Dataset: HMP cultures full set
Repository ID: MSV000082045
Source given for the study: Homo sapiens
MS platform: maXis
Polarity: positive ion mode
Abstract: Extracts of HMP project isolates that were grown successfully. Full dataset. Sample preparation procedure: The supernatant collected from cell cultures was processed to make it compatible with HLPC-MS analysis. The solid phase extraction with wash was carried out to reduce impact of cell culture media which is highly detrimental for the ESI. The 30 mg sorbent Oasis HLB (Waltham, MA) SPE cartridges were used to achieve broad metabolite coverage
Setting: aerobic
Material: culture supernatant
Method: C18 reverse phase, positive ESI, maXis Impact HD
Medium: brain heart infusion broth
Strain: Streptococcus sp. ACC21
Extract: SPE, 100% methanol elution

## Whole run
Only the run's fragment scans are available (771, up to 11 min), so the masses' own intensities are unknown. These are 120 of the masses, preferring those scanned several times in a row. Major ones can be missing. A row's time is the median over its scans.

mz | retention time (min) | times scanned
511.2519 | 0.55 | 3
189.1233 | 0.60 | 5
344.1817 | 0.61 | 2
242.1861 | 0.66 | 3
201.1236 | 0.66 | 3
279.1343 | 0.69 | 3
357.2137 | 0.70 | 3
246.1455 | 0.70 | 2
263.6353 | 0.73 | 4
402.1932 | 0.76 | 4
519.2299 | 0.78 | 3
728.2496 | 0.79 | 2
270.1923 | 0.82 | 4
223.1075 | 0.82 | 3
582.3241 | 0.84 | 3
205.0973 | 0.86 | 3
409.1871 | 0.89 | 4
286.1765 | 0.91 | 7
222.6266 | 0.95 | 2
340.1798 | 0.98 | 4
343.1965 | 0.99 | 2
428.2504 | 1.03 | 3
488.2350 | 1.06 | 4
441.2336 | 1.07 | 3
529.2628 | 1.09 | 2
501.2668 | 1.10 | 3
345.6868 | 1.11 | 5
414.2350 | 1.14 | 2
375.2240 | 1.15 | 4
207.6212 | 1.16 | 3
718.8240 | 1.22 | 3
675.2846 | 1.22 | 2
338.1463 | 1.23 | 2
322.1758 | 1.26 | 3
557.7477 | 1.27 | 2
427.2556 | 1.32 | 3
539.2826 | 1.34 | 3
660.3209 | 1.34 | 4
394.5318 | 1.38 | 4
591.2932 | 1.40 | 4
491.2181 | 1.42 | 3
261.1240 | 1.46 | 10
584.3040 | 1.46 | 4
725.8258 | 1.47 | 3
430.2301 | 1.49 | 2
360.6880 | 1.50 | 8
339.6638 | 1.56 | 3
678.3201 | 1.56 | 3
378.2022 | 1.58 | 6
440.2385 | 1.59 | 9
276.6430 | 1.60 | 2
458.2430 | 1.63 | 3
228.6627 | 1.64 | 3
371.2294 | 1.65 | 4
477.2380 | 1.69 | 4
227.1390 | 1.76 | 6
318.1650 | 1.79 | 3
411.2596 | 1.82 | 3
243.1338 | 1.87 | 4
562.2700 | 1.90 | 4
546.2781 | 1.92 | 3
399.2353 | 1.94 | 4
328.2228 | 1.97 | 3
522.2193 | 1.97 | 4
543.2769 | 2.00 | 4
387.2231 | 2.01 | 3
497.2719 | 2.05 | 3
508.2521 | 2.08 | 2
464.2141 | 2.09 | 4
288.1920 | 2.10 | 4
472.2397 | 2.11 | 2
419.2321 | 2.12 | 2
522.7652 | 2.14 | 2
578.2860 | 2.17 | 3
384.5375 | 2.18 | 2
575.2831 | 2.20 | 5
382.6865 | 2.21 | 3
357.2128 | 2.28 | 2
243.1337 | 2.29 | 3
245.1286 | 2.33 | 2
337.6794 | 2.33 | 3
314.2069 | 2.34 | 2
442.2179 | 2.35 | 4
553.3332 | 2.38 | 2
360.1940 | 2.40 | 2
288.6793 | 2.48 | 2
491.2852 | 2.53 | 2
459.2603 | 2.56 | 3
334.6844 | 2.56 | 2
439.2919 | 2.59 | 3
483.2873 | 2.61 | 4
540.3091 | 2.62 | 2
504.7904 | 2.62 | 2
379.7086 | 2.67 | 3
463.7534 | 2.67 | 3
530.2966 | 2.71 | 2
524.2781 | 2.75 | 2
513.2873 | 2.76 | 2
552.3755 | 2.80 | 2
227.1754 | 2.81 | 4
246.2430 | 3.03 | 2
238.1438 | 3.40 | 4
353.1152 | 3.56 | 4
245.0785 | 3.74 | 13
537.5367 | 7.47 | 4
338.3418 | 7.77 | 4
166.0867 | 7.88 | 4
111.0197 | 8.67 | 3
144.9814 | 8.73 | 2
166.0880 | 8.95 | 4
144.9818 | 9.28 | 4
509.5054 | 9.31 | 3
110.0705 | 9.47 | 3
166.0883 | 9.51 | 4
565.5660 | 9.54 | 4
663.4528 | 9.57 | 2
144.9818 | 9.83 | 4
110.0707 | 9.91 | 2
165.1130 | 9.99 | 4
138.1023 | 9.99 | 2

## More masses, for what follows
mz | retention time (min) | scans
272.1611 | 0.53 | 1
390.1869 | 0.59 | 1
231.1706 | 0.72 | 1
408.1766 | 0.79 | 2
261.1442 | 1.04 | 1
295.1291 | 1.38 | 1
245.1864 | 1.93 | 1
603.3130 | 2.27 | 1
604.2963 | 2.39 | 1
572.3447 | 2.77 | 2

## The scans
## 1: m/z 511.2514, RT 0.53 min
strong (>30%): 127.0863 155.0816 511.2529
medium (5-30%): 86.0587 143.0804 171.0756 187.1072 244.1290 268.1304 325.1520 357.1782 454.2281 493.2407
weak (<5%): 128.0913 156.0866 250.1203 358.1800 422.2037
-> [M+H]+ of C22H34N6O8; a weak lead is CC(NC(=O)C1CCCN1C(=O)CNC(=O)C1CC(O)CN1C(=O)C1CCCN1C(=O)CN)C(=O)O or something close to it.
Peak assignments:
  511.2529: C22H35N6O8+ (precursor)
  493.2407: C22H33N6O7+ loss of H2O
  454.2281: C20H32N5O7+ loss of C2H3NO
  422.2037: C19H28N5O6+ loss of C3H7NO2
  244.1290: C10H18N3O4+
  187.1072: C8H15N2O3+
  171.0756: C7H11N2O3+
  155.0816: C7H11N2O2+
  143.0804: C6H11N2O2+
  127.0863: C6H11N2O+

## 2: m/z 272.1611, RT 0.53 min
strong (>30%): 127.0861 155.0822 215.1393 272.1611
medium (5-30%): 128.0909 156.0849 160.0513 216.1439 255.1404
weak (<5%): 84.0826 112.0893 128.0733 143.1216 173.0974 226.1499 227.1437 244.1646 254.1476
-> [M+H]+ of C12H21N3O4; a weak lead is Gly-Pro-Val, CC(C)C(NC(=O)C1CCCN1C(=O)CN)C(=O)O or something close to it.
Peak assignments:
  272.1611: C12H22N3O4+ (precursor)
  244.1646: C11H22N3O3+ loss of CO
  215.1393: C10H19N2O3+ loss of C2H3NO
  155.0822: C7H11N2O2+
  127.0861: C6H11N2O+

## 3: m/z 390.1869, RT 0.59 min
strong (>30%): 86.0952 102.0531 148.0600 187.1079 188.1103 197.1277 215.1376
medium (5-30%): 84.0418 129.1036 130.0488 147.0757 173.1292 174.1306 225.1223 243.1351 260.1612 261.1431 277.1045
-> [M+H]+ of C16H27N3O8; a weak lead is Glu-Leu-Glu, CC(C)CC(NC(=O)C(N)CCC(=O)O)C(=O)NC(CCC(=O)O)C(=O)O or something close to it.
Peak assignments:
  261.1431: C11H21N2O5+
  225.1223: C11H17N2O3+
  215.1376: C10H19N2O3+
  197.1277: C10H17N2O2+
  187.1079: C8H15N2O3+
  173.1292: C8H17N2O2+
  148.0600: C5H10NO4+
  147.0757: C5H11N2O3+
  130.0488: C5H8NO3+
  86.0952: C5H12N+
Possible structures for C16H27N3O8 [M+H]+ (probability):
  Glu-Leu-Glu, CC(C)CC(NC(=O)C(N)CCC(=O)O)C(=O)NC(CCC(=O)O)C(=O)O (0.20)
  not listed (0.80)

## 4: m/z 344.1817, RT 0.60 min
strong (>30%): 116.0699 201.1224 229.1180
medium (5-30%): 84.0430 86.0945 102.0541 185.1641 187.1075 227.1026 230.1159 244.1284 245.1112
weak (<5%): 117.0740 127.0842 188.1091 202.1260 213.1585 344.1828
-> [M+H]+ of C15H25N3O6; a weak lead is Val-Glu-Pro, CC(C)C(N)C(=O)NC(CCC(=O)O)C(=O)N1CCCC1C(=O)O or something close to it.
Peak assignments:
  344.1828: C15H26N3O6+ (precursor)
  245.1112: C10H17N2O5+ loss of C5H9NO
  244.1284: C10H18N3O4+
  230.1159: C14H16NO2+
  229.1180: C10H17N2O4+
  227.1026: C10H15N2O4+
  201.1224: C9H17N2O3+
  187.1075: C8H15N2O3+
  185.1641: C10H21N2O+
  116.0699: C5H10NO2+
  102.0541: C4H8NO2+
  84.0430: C4H6NO+

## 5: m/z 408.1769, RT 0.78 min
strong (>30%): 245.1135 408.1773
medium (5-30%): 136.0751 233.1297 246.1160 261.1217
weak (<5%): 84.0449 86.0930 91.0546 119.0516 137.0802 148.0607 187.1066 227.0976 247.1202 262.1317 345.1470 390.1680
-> [M+H]+ of C19H25N3O7; probably Tyr-Pro-Glu, NC(Cc1ccc(O)cc1)C(=O)N1CCCC1C(=O)NC(CCC(=O)O)C(=O)O or a near isomer.
Peak assignments:
  408.1773: C19H26N3O7+ (precursor)
  261.1217: C14H17N2O3+
  245.1135: C10H17N2O5+
  136.0751: C8H10NO+

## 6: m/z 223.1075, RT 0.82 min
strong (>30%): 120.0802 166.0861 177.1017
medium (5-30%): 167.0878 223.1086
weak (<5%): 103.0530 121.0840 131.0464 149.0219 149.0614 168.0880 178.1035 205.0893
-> [M+H]+ of Glycyl-L-phenylalanine (C11H14N2O3); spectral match. NCC(=O)NC(Cc1ccccc1)C(=O)O.
Peak assignments:
  223.1086: C11H15N2O3+ (precursor)
  177.1017: C10H13N2O+ loss of CH2O2
  166.0861: C9H12NO2+ loss of C2H3NO
  103.0530: C8H7+

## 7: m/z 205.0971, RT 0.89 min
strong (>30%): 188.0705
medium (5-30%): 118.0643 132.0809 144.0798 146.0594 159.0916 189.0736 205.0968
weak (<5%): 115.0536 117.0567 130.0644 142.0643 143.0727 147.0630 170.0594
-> C11H12N2O2, seen as [M+H]+. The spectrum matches Tryptophan, NC(Cc1c[nH]c2ccccc12)C(=O)O (MSI level 2). Alternative with the same formula: O=C(O)CNCc1c[nH]c2ccccc12.
Peak assignments:
  205.0968: C11H13N2O2+ (precursor)
  188.0705: C11H10NO2+ loss of NH3
  170.0594: C11H8NO+ loss of H2O + NH3
  159.0916: C10H11N2+ loss of CH2O2
  146.0594: C9H8NO+ loss of C2H5NO
  144.0798: C10H10N+ loss of CH3NO2
  142.0643: C10H8N+ loss of CH5NO2
  132.0809: C9H10N+ loss of C2H3NO2
  130.0644: C9H8N+ loss of C2H5NO2
  118.0643: C8H8N+ loss of C3H5NO2
  115.0536: C9H7+ loss of C2H6N2O2

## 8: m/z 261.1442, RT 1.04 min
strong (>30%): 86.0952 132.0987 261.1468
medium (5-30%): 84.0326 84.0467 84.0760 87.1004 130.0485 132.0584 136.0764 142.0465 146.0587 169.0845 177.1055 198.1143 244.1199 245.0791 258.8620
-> [M+H]+ of C11H20N2O5; probably gamma-Glutamylleucine, CC(C)CC(NC(=O)CCC(N)C(=O)O)C(=O)O or a near isomer.

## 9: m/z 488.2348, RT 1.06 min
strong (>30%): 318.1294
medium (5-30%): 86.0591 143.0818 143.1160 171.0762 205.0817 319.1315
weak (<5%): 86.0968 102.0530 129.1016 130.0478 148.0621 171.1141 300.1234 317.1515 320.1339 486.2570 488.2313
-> [M+H]+ of C20H33N5O9; a weak lead is CC(C)CC(NC(=O)CN)C(=O)N1CC(O)CC1C(=O)NCC(=O)NC(CCC(=O)O)C(=O)O or something close to it.
Peak assignments:
  488.2313: C20H34N5O9+ (precursor)
  318.1294: C12H20N3O7+
  205.0817: C7H13N2O5+
  171.0762: C7H11N2O3+
  143.0818: C6H11N2O2+
  86.0968: C5H12N+
  86.0591: C4H8NO+
Possible structures for C20H33N5O9 [M+H]+ (probability):
  CC(C)CC(NC(=O)CN)C(=O)N1CC(O)CC1C(=O)NCC(=O)NC(CCC(=O)O)C(=O)O (0.41)
  CCC(C)C(NC(=O)CN)C(=O)N1CC(O)CC1C(=O)NCC(=O)NC(CCC(=O)O)C(=O)O (in silico) (0.04)
  not listed (0.55)

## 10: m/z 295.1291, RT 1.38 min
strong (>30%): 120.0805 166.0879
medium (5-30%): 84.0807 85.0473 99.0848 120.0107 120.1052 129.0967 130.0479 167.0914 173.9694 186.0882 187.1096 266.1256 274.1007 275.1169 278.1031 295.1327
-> Tentatively Glutamylphenylalanine, NC(CCC(=O)NC(Cc1ccccc1)C(=O)O)C(=O)O (C14H18N2O5, [M+H]+).

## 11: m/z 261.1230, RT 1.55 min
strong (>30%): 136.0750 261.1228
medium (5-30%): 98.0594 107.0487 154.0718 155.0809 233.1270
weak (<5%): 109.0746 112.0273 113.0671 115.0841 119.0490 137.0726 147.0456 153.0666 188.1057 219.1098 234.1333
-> C14H16N2O3, [M+H]+: cyclo(tyrosyl-prolyl) or an isomer (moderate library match). O=C1C(Cc2ccc(O)cc2)N=C(O)C2CCCN12.
Peak assignments:
  261.1228: C14H17N2O3+ (precursor)
  233.1270: C13H17N2O2+ loss of CO
  188.1057: C12H14NO+ loss of C2H3NO2
  155.0809: C7H11N2O2+
  153.0666: C7H9N2O2+
  136.0750: C8H10NO+
  119.0490: C8H7O+
  107.0487: C7H7O+
  98.0594: C5H8NO+

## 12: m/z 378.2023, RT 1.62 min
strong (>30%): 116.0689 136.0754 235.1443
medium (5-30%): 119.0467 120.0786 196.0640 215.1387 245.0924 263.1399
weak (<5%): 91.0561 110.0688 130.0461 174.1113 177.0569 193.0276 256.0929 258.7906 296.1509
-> [M+H]+ of C19H27N3O5; probably Tyr-Val-Pro, CC(C)C(NC(=O)C(N)Cc1ccc(O)cc1)C(=O)N1CCCC1C(=O)O or a near isomer. Class: Carboxylic acids and derivatives.
Peak assignments:
  263.1399: C14H19N2O3+
  256.0929: C10H14N3O5+
  245.0924: C13H13N2O3+
  235.1443: C13H19N2O2+
  215.1387: C10H19N2O3+
  174.1113: C8H16NO3+
  136.0754: C8H10NO+

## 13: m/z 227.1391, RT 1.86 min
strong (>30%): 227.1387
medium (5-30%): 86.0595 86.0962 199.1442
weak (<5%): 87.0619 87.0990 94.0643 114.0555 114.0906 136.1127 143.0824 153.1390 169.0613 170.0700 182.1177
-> Neutral formula C11H18N2O3 ([M+H]+); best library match cyclo(L-Leu-L-4-Hyp), SMILES CC(C)CC1NC(=O)C2CC(O)CN2C1=O. Regioisomers cannot be ruled out by MS2.
Peak assignments:
  227.1387: C11H19N2O3+ (precursor)
  199.1442: C10H19N2O2+ loss of CO
  153.1390: C9H17N2+ loss of C2H2O3
  136.1127: C9H14N+ loss of C2H5NO3
  114.0906: C6H12NO+
  114.0555: C5H8NO2+
  86.0962: C5H12N+
  86.0595: C4H8NO+

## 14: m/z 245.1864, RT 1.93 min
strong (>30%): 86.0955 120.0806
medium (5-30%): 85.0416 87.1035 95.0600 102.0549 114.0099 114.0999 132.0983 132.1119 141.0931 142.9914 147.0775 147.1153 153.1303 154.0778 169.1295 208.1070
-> [M+H]+ of C12H24N2O3; a weak lead is Leucylleucine, CC(C)CC(N)C(=O)NC(CC(C)C)C(=O)O or something close to it.
Peak assignments:
  147.1153: C11H15+
  102.0549: C4H8NO2+
  95.0600: C5H7N2+
  86.0955: C5H12N+
Possible structures for C12H24N2O3 [M+H]+ (probability):
  Leucylleucine, CC(C)CC(N)C(=O)NC(CC(C)C)C(=O)O (0.17)
  H-Leu-Ile-OH, CCC(C)C(NC(=O)C(N)CC(C)C)C(=O)O (0.05)
  not listed (0.78)

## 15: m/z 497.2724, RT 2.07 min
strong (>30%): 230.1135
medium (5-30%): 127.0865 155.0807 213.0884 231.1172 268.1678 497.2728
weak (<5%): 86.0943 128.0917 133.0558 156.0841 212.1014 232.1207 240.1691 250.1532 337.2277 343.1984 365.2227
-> [M+H]+ of C22H36N6O7; a weak lead is CCC(C)C(NC(=O)C1CCCN1C(=O)CN)C(=O)N1CCCC1C(=O)NC(CC(N)=O)C(=O)O or something close to it.
Peak assignments:
  497.2728: C22H37N6O7+ (precursor)
  268.1678: C18H22NO+
  230.1135: C9H16N3O4+
  213.0884: C10H9N6+
  155.0807: C7H11N2O2+
  127.0865: C6H11N2O+

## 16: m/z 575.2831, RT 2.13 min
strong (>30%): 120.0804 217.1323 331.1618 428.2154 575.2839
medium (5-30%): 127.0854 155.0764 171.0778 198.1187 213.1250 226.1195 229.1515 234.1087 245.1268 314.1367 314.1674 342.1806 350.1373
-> [M+H]+ of C27H38N6O8; probably NC(=O)CCC(NC(=O)C1CCCN1C(=O)C1CCCN1C(=O)C(N)Cc1ccccc1)C(=O)NC(CO)C(=O)O or a near isomer.
Peak assignments:
  575.2839: C27H39N6O8+ (precursor)
  350.1373: C21H20NO4+
  342.1806: C19H24N3O3+
  245.1268: C14H17N2O2+
  234.1087: C8H16N3O5+
  217.1323: C13H17N2O+
  213.1250: C13H15N3+•
  171.0778: C10H9N3+•
  127.0854: C6H11N2O+

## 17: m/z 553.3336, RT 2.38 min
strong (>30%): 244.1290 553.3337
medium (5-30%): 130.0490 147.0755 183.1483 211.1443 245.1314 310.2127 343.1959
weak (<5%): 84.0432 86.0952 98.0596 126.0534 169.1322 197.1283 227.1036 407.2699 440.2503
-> [M+H]+ of C26H44N6O7; a weak lead is CC(C)CC(N)C(=O)N1CCCC1C(=O)NC(C(=O)N1CCCC1C(=O)NC(CCC(N)=O)C(=O)O)C(C)C or something close to it.
Peak assignments:
  553.3337: C26H45N6O7+ (precursor)
  343.1959: C15H27N4O5+
  310.2127: C16H28N3O3+
  244.1290: C10H18N3O4+
  211.1443: C11H19N2O2+
  183.1483: C10H19N2O+
  147.0755: C5H11N2O3+
  130.0490: C5H8NO3+
  86.0952: C5H12N+

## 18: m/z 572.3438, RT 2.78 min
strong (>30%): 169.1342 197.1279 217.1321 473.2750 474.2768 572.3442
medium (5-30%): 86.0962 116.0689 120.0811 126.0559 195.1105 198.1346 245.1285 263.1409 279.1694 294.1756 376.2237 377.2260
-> [M+H]+ of C30H45N5O6; a weak lead is CC(C)CC(NC(=O)C(Cc1ccccc1)NC(=O)C1CCCN1C(=O)C1CCCN1C(=O)C(N)C(C)C)C(=O)O or something close to it.
Peak assignments:
  572.3442: C30H46N5O6+ (precursor)
  473.2750: C25H37N4O5+ loss of C5H9NO
  294.1756: C10H24N5O5+
  279.1694: C15H23N2O3+
  245.1285: C14H17N2O2+
  217.1321: C13H17N2O+
  198.1346: C8H16N5O+
  197.1279: C10H17N2O2+
  169.1342: C9H17N2O+
  86.0962: C5H12N+

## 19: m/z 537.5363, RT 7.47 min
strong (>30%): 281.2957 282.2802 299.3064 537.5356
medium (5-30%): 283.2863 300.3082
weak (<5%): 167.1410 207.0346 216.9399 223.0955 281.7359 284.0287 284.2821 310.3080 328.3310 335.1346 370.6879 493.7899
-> [M+H]+ of C34H68N2O2; a weak lead is N-[2-(hexadecanoylamino)ethyl]hexadecanamide, CCCCCCCCCCCCCCCC(=O)NCCNC(=O)CCCCCCCCCCCCCCC or something close to it.
Peak assignments:
  537.5356: C34H69N2O2+ (precursor)
  310.3080: C20H40NO+
  299.3064: C18H39N2O+
  282.2802: C18H36NO+
  281.2957: C18H37N2+

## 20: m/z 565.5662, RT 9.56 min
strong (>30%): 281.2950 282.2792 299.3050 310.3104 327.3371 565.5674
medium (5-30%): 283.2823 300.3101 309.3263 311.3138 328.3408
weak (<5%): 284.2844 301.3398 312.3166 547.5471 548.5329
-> [M+H]+ of C36H72N2O2; probably N-[2-(hexadecanoylamino)ethyl]octadecanamide, CCCCCCCCCCCCCCCCCC(=O)NCCNC(=O)CCCCCCCCCCCCCCC or a near isomer.
Peak assignments:
  565.5674: C36H73N2O2+ (precursor)
  327.3371: C20H43N2O+
  310.3104: C20H40NO+
  309.3263: C20H41N2+
  299.3050: C18H39N2O+
  282.2792: C18H36NO+
  281.2950: C18H37N2+

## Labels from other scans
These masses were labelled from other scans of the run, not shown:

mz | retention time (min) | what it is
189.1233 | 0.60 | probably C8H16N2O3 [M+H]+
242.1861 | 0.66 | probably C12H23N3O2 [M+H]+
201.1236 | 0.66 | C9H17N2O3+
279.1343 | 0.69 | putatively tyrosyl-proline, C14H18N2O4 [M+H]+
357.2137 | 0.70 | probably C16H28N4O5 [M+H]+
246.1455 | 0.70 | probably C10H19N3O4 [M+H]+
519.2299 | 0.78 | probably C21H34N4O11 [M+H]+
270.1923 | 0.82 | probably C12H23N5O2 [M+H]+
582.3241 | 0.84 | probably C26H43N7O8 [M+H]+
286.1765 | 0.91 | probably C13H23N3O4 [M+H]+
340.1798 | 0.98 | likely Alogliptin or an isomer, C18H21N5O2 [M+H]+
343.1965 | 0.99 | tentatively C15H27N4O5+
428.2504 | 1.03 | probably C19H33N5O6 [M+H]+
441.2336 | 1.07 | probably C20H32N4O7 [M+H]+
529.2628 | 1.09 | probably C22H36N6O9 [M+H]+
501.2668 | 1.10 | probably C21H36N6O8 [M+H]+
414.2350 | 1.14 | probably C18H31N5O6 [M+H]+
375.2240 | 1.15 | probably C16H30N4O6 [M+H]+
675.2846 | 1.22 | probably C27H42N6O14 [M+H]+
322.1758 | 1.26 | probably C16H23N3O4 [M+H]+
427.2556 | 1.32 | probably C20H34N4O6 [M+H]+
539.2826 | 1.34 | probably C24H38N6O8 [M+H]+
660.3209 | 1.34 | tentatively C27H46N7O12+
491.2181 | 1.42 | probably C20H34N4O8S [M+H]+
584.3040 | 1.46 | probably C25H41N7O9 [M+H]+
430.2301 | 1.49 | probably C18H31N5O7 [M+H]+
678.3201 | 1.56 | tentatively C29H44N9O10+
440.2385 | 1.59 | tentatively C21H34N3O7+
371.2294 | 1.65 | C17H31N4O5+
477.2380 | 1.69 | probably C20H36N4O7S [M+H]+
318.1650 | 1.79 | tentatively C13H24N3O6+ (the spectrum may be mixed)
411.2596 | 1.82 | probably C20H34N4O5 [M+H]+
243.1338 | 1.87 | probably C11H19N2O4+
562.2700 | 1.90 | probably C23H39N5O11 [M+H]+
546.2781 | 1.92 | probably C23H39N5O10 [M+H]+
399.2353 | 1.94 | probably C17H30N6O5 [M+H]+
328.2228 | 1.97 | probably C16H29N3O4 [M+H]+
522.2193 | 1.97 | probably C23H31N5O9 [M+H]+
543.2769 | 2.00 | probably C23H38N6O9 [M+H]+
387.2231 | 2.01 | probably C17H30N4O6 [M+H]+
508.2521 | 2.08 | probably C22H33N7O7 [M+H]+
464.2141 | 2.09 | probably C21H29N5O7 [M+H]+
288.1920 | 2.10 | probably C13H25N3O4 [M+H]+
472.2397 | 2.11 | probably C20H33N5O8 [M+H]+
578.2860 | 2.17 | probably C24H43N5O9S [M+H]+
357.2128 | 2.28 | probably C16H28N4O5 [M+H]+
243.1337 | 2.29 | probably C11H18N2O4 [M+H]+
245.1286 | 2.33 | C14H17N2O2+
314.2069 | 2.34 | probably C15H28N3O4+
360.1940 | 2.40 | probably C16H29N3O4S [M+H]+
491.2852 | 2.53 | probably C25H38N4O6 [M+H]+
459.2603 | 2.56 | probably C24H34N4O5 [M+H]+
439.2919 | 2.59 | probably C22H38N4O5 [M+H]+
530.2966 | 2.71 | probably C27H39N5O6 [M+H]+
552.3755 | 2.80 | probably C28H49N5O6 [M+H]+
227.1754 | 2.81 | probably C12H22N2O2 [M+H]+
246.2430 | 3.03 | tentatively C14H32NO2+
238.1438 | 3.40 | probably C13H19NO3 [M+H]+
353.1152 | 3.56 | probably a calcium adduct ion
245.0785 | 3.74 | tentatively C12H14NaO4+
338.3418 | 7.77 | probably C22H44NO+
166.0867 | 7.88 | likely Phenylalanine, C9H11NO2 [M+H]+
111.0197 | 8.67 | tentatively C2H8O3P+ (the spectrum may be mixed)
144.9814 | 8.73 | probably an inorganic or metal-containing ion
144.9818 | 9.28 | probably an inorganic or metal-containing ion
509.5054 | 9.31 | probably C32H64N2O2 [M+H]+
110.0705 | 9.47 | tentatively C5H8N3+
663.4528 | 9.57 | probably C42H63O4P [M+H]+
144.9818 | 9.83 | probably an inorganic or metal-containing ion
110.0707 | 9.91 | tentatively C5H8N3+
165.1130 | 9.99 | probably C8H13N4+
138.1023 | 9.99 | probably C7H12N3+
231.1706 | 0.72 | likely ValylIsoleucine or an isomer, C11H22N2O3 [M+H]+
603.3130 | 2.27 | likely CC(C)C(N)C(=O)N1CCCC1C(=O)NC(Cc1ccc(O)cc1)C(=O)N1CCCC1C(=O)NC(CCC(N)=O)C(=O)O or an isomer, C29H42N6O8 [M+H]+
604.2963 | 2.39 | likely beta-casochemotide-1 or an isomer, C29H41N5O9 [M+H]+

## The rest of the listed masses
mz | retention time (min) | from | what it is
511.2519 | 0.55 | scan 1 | tentatively CC(NC(=O)C1CCCN1C(=O)CNC(=O)C1CC(O)CN1C(=O)C1CCCN1C(=O)CN)C(=O)O or an isomer, C22H34N6O8 [M+H]+
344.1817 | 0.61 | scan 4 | tentatively Val-Glu-Pro or an isomer, C15H25N3O6 [M+H]+
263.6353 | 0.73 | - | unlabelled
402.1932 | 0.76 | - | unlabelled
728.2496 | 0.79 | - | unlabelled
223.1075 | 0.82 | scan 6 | putatively Glycyl-L-phenylalanine, C11H14N2O3 [M+H]+
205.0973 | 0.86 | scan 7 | putatively Tryptophan or an isomer, C11H12N2O2 [M+H]+
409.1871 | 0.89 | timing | probably [2M+H]+ of the molecule that gives 205.0973 (putatively Tryptophan or an isomer)
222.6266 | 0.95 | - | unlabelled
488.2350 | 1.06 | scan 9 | tentatively CC(C)CC(NC(=O)CN)C(=O)N1CC(O)CC1C(=O)NCC(=O)NC(CCC(=O)O)C(=O)O or an isomer, C20H33N5O9 [M+H]+
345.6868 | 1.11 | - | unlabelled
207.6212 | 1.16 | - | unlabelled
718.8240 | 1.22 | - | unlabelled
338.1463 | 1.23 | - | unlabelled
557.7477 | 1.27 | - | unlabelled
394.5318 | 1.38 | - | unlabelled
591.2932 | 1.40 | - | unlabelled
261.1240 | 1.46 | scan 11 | tentatively cyclo(tyrosyl-prolyl) or an isomer, C14H16N2O3 [M+H]+
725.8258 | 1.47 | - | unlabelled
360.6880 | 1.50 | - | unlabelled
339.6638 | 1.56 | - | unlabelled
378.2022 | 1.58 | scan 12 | likely Tyr-Val-Pro or an isomer, C19H27N3O5 [M+H]+
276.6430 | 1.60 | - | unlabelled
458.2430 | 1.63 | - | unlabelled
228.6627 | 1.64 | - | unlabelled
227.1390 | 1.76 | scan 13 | putatively cyclo(L-Leu-L-4-Hyp) or an isomer, C11H18N2O3 [M+H]+
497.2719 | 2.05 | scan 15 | tentatively CCC(C)C(NC(=O)C1CCCN1C(=O)CN)C(=O)N1CCCC1C(=O)NC(CC(N)=O)C(=O)O or an isomer, C22H36N6O7 [M+H]+
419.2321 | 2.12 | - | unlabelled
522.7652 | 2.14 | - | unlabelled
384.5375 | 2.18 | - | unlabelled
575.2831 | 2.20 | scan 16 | likely NC(=O)CCC(NC(=O)C1CCCN1C(=O)C1CCCN1C(=O)C(N)Cc1ccccc1)C(=O)NC(CO)C(=O)O or an isomer, C27H38N6O8 [M+H]+
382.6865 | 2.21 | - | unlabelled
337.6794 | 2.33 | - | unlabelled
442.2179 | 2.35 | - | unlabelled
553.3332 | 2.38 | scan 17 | tentatively CC(C)CC(N)C(=O)N1CCCC1C(=O)NC(C(=O)N1CCCC1C(=O)NC(CCC(N)=O)C(=O)O)C(C)C or an isomer, C26H44N6O7 [M+H]+
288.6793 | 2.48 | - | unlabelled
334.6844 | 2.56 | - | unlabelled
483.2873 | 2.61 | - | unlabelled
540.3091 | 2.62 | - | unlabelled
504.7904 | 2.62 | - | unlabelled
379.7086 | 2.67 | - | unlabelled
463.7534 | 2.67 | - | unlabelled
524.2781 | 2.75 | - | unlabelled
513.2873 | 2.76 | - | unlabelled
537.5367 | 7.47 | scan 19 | tentatively N-[2-(hexadecanoylamino)ethyl]hexadecanamide or an isomer, C34H68N2O2 [M+H]+, usually a lab contaminant
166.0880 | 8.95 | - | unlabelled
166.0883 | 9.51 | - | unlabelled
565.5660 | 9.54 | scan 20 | likely N-[2-(hexadecanoylamino)ethyl]octadecanamide or an isomer, C36H72N2O2 [M+H]+, usually a lab contaminant
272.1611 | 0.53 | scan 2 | tentatively Gly-Pro-Val or an isomer, C12H21N3O4 [M+H]+
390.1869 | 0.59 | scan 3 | tentatively Glu-Leu-Glu or an isomer, C16H27N3O8 [M+H]+
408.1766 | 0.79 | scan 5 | likely Tyr-Pro-Glu or an isomer, C19H25N3O7 [M+H]+
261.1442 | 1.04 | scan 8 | likely gamma-Glutamylleucine or an isomer, C11H20N2O5 [M+H]+
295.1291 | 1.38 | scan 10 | tentatively Glutamylphenylalanine, C14H18N2O5 [M+H]+
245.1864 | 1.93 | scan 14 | tentatively Leucylleucine or an isomer, C12H24N2O3 [M+H]+
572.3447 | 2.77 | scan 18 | tentatively CC(C)CC(NC(=O)C(Cc1ccccc1)NC(=O)C1CCCN1C(=O)C1CCCN1C(=O)C(N)C(C)C)C(=O)O or an isomer, C30H45N5O6 [M+H]+

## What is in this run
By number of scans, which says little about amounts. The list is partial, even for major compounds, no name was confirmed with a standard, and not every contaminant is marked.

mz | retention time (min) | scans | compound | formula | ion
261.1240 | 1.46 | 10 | tentatively cyclo(tyrosyl-prolyl) or an isomer | C14H16N2O3 | [M+H]+
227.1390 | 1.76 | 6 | putatively cyclo(L-Leu-L-4-Hyp) or an isomer | C11H18N2O3 | [M+H]+
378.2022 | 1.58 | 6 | likely Tyr-Val-Pro or an isomer | C19H27N3O5 | [M+H]+
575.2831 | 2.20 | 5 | likely NC(=O)CCC(NC(=O)C1CCCN1C(=O)C1CCCN1C(=O)C(N)Cc1ccccc1)C(=O)NC(CO)C(=O)O or an isomer | C27H38N6O8 | [M+H]+
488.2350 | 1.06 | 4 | tentatively CC(C)CC(NC(=O)CN)C(=O)N1CC(O)CC1C(=O)NCC(=O)NC(CCC(=O)O)C(=O)O or an isomer | C20H33N5O9 | [M+H]+
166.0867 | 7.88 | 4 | likely Phenylalanine | C9H11NO2 | [M+H]+
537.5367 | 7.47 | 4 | tentatively N-[2-(hexadecanoylamino)ethyl]hexadecanamide or an isomer, usually a lab contaminant | C34H68N2O2 | [M+H]+
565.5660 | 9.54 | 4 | likely N-[2-(hexadecanoylamino)ethyl]octadecanamide or an isomer, usually a lab contaminant | C36H72N2O2 | [M+H]+
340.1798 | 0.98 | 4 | likely Alogliptin or an isomer | C18H21N5O2 | [M+H]+
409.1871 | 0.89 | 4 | putatively Tryptophan or an isomer | C11H12N2O2 | probably [2M+H]+
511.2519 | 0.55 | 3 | tentatively CC(NC(=O)C1CCCN1C(=O)CNC(=O)C1CC(O)CN1C(=O)C1CCCN1C(=O)CN)C(=O)O or an isomer | C22H34N6O8 | [M+H]+
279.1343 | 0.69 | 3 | putatively tyrosyl-proline | C14H18N2O4 | [M+H]+
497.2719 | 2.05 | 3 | tentatively CCC(C)C(NC(=O)C1CCCN1C(=O)CN)C(=O)N1CCCC1C(=O)NC(CC(N)=O)C(=O)O or an isomer | C22H36N6O7 | [M+H]+
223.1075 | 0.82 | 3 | putatively Glycyl-L-phenylalanine | C11H14N2O3 | [M+H]+
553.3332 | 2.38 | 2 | tentatively CC(C)CC(N)C(=O)N1CCCC1C(=O)NC(C(=O)N1CCCC1C(=O)NC(CCC(N)=O)C(=O)O)C(C)C or an isomer | C26H44N6O7 | [M+H]+
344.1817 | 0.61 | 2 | tentatively Val-Glu-Pro or an isomer | C15H25N3O6 | [M+H]+
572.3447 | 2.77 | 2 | tentatively CC(C)CC(NC(=O)C(Cc1ccccc1)NC(=O)C1CCCN1C(=O)C1CCCN1C(=O)C(N)C(C)C)C(=O)O or an isomer | C30H45N5O6 | [M+H]+
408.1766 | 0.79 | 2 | likely Tyr-Pro-Glu or an isomer | C19H25N3O7 | [M+H]+
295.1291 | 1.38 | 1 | tentatively Glutamylphenylalanine | C14H18N2O5 | [M+H]+
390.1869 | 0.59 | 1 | tentatively Glu-Leu-Glu or an isomer | C16H27N3O8 | [M+H]+
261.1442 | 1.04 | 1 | likely gamma-Glutamylleucine or an isomer | C11H20N2O5 | [M+H]+
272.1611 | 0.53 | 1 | tentatively Gly-Pro-Val or an isomer | C12H21N3O4 | [M+H]+
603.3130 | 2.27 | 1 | likely CC(C)C(N)C(=O)N1CCCC1C(=O)NC(Cc1ccc(O)cc1)C(=O)N1CCCC1C(=O)NC(CCC(N)=O)C(=O)O or an isomer | C29H42N6O8 | [M+H]+
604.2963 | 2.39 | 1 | likely beta-casochemotide-1 or an isomer | C29H41N5O9 | [M+H]+
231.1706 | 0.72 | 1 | likely ValylIsoleucine or an isomer | C11H22N2O3 | [M+H]+
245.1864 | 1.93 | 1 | tentatively Leucylleucine or an isomer | C12H24N2O3 | [M+H]+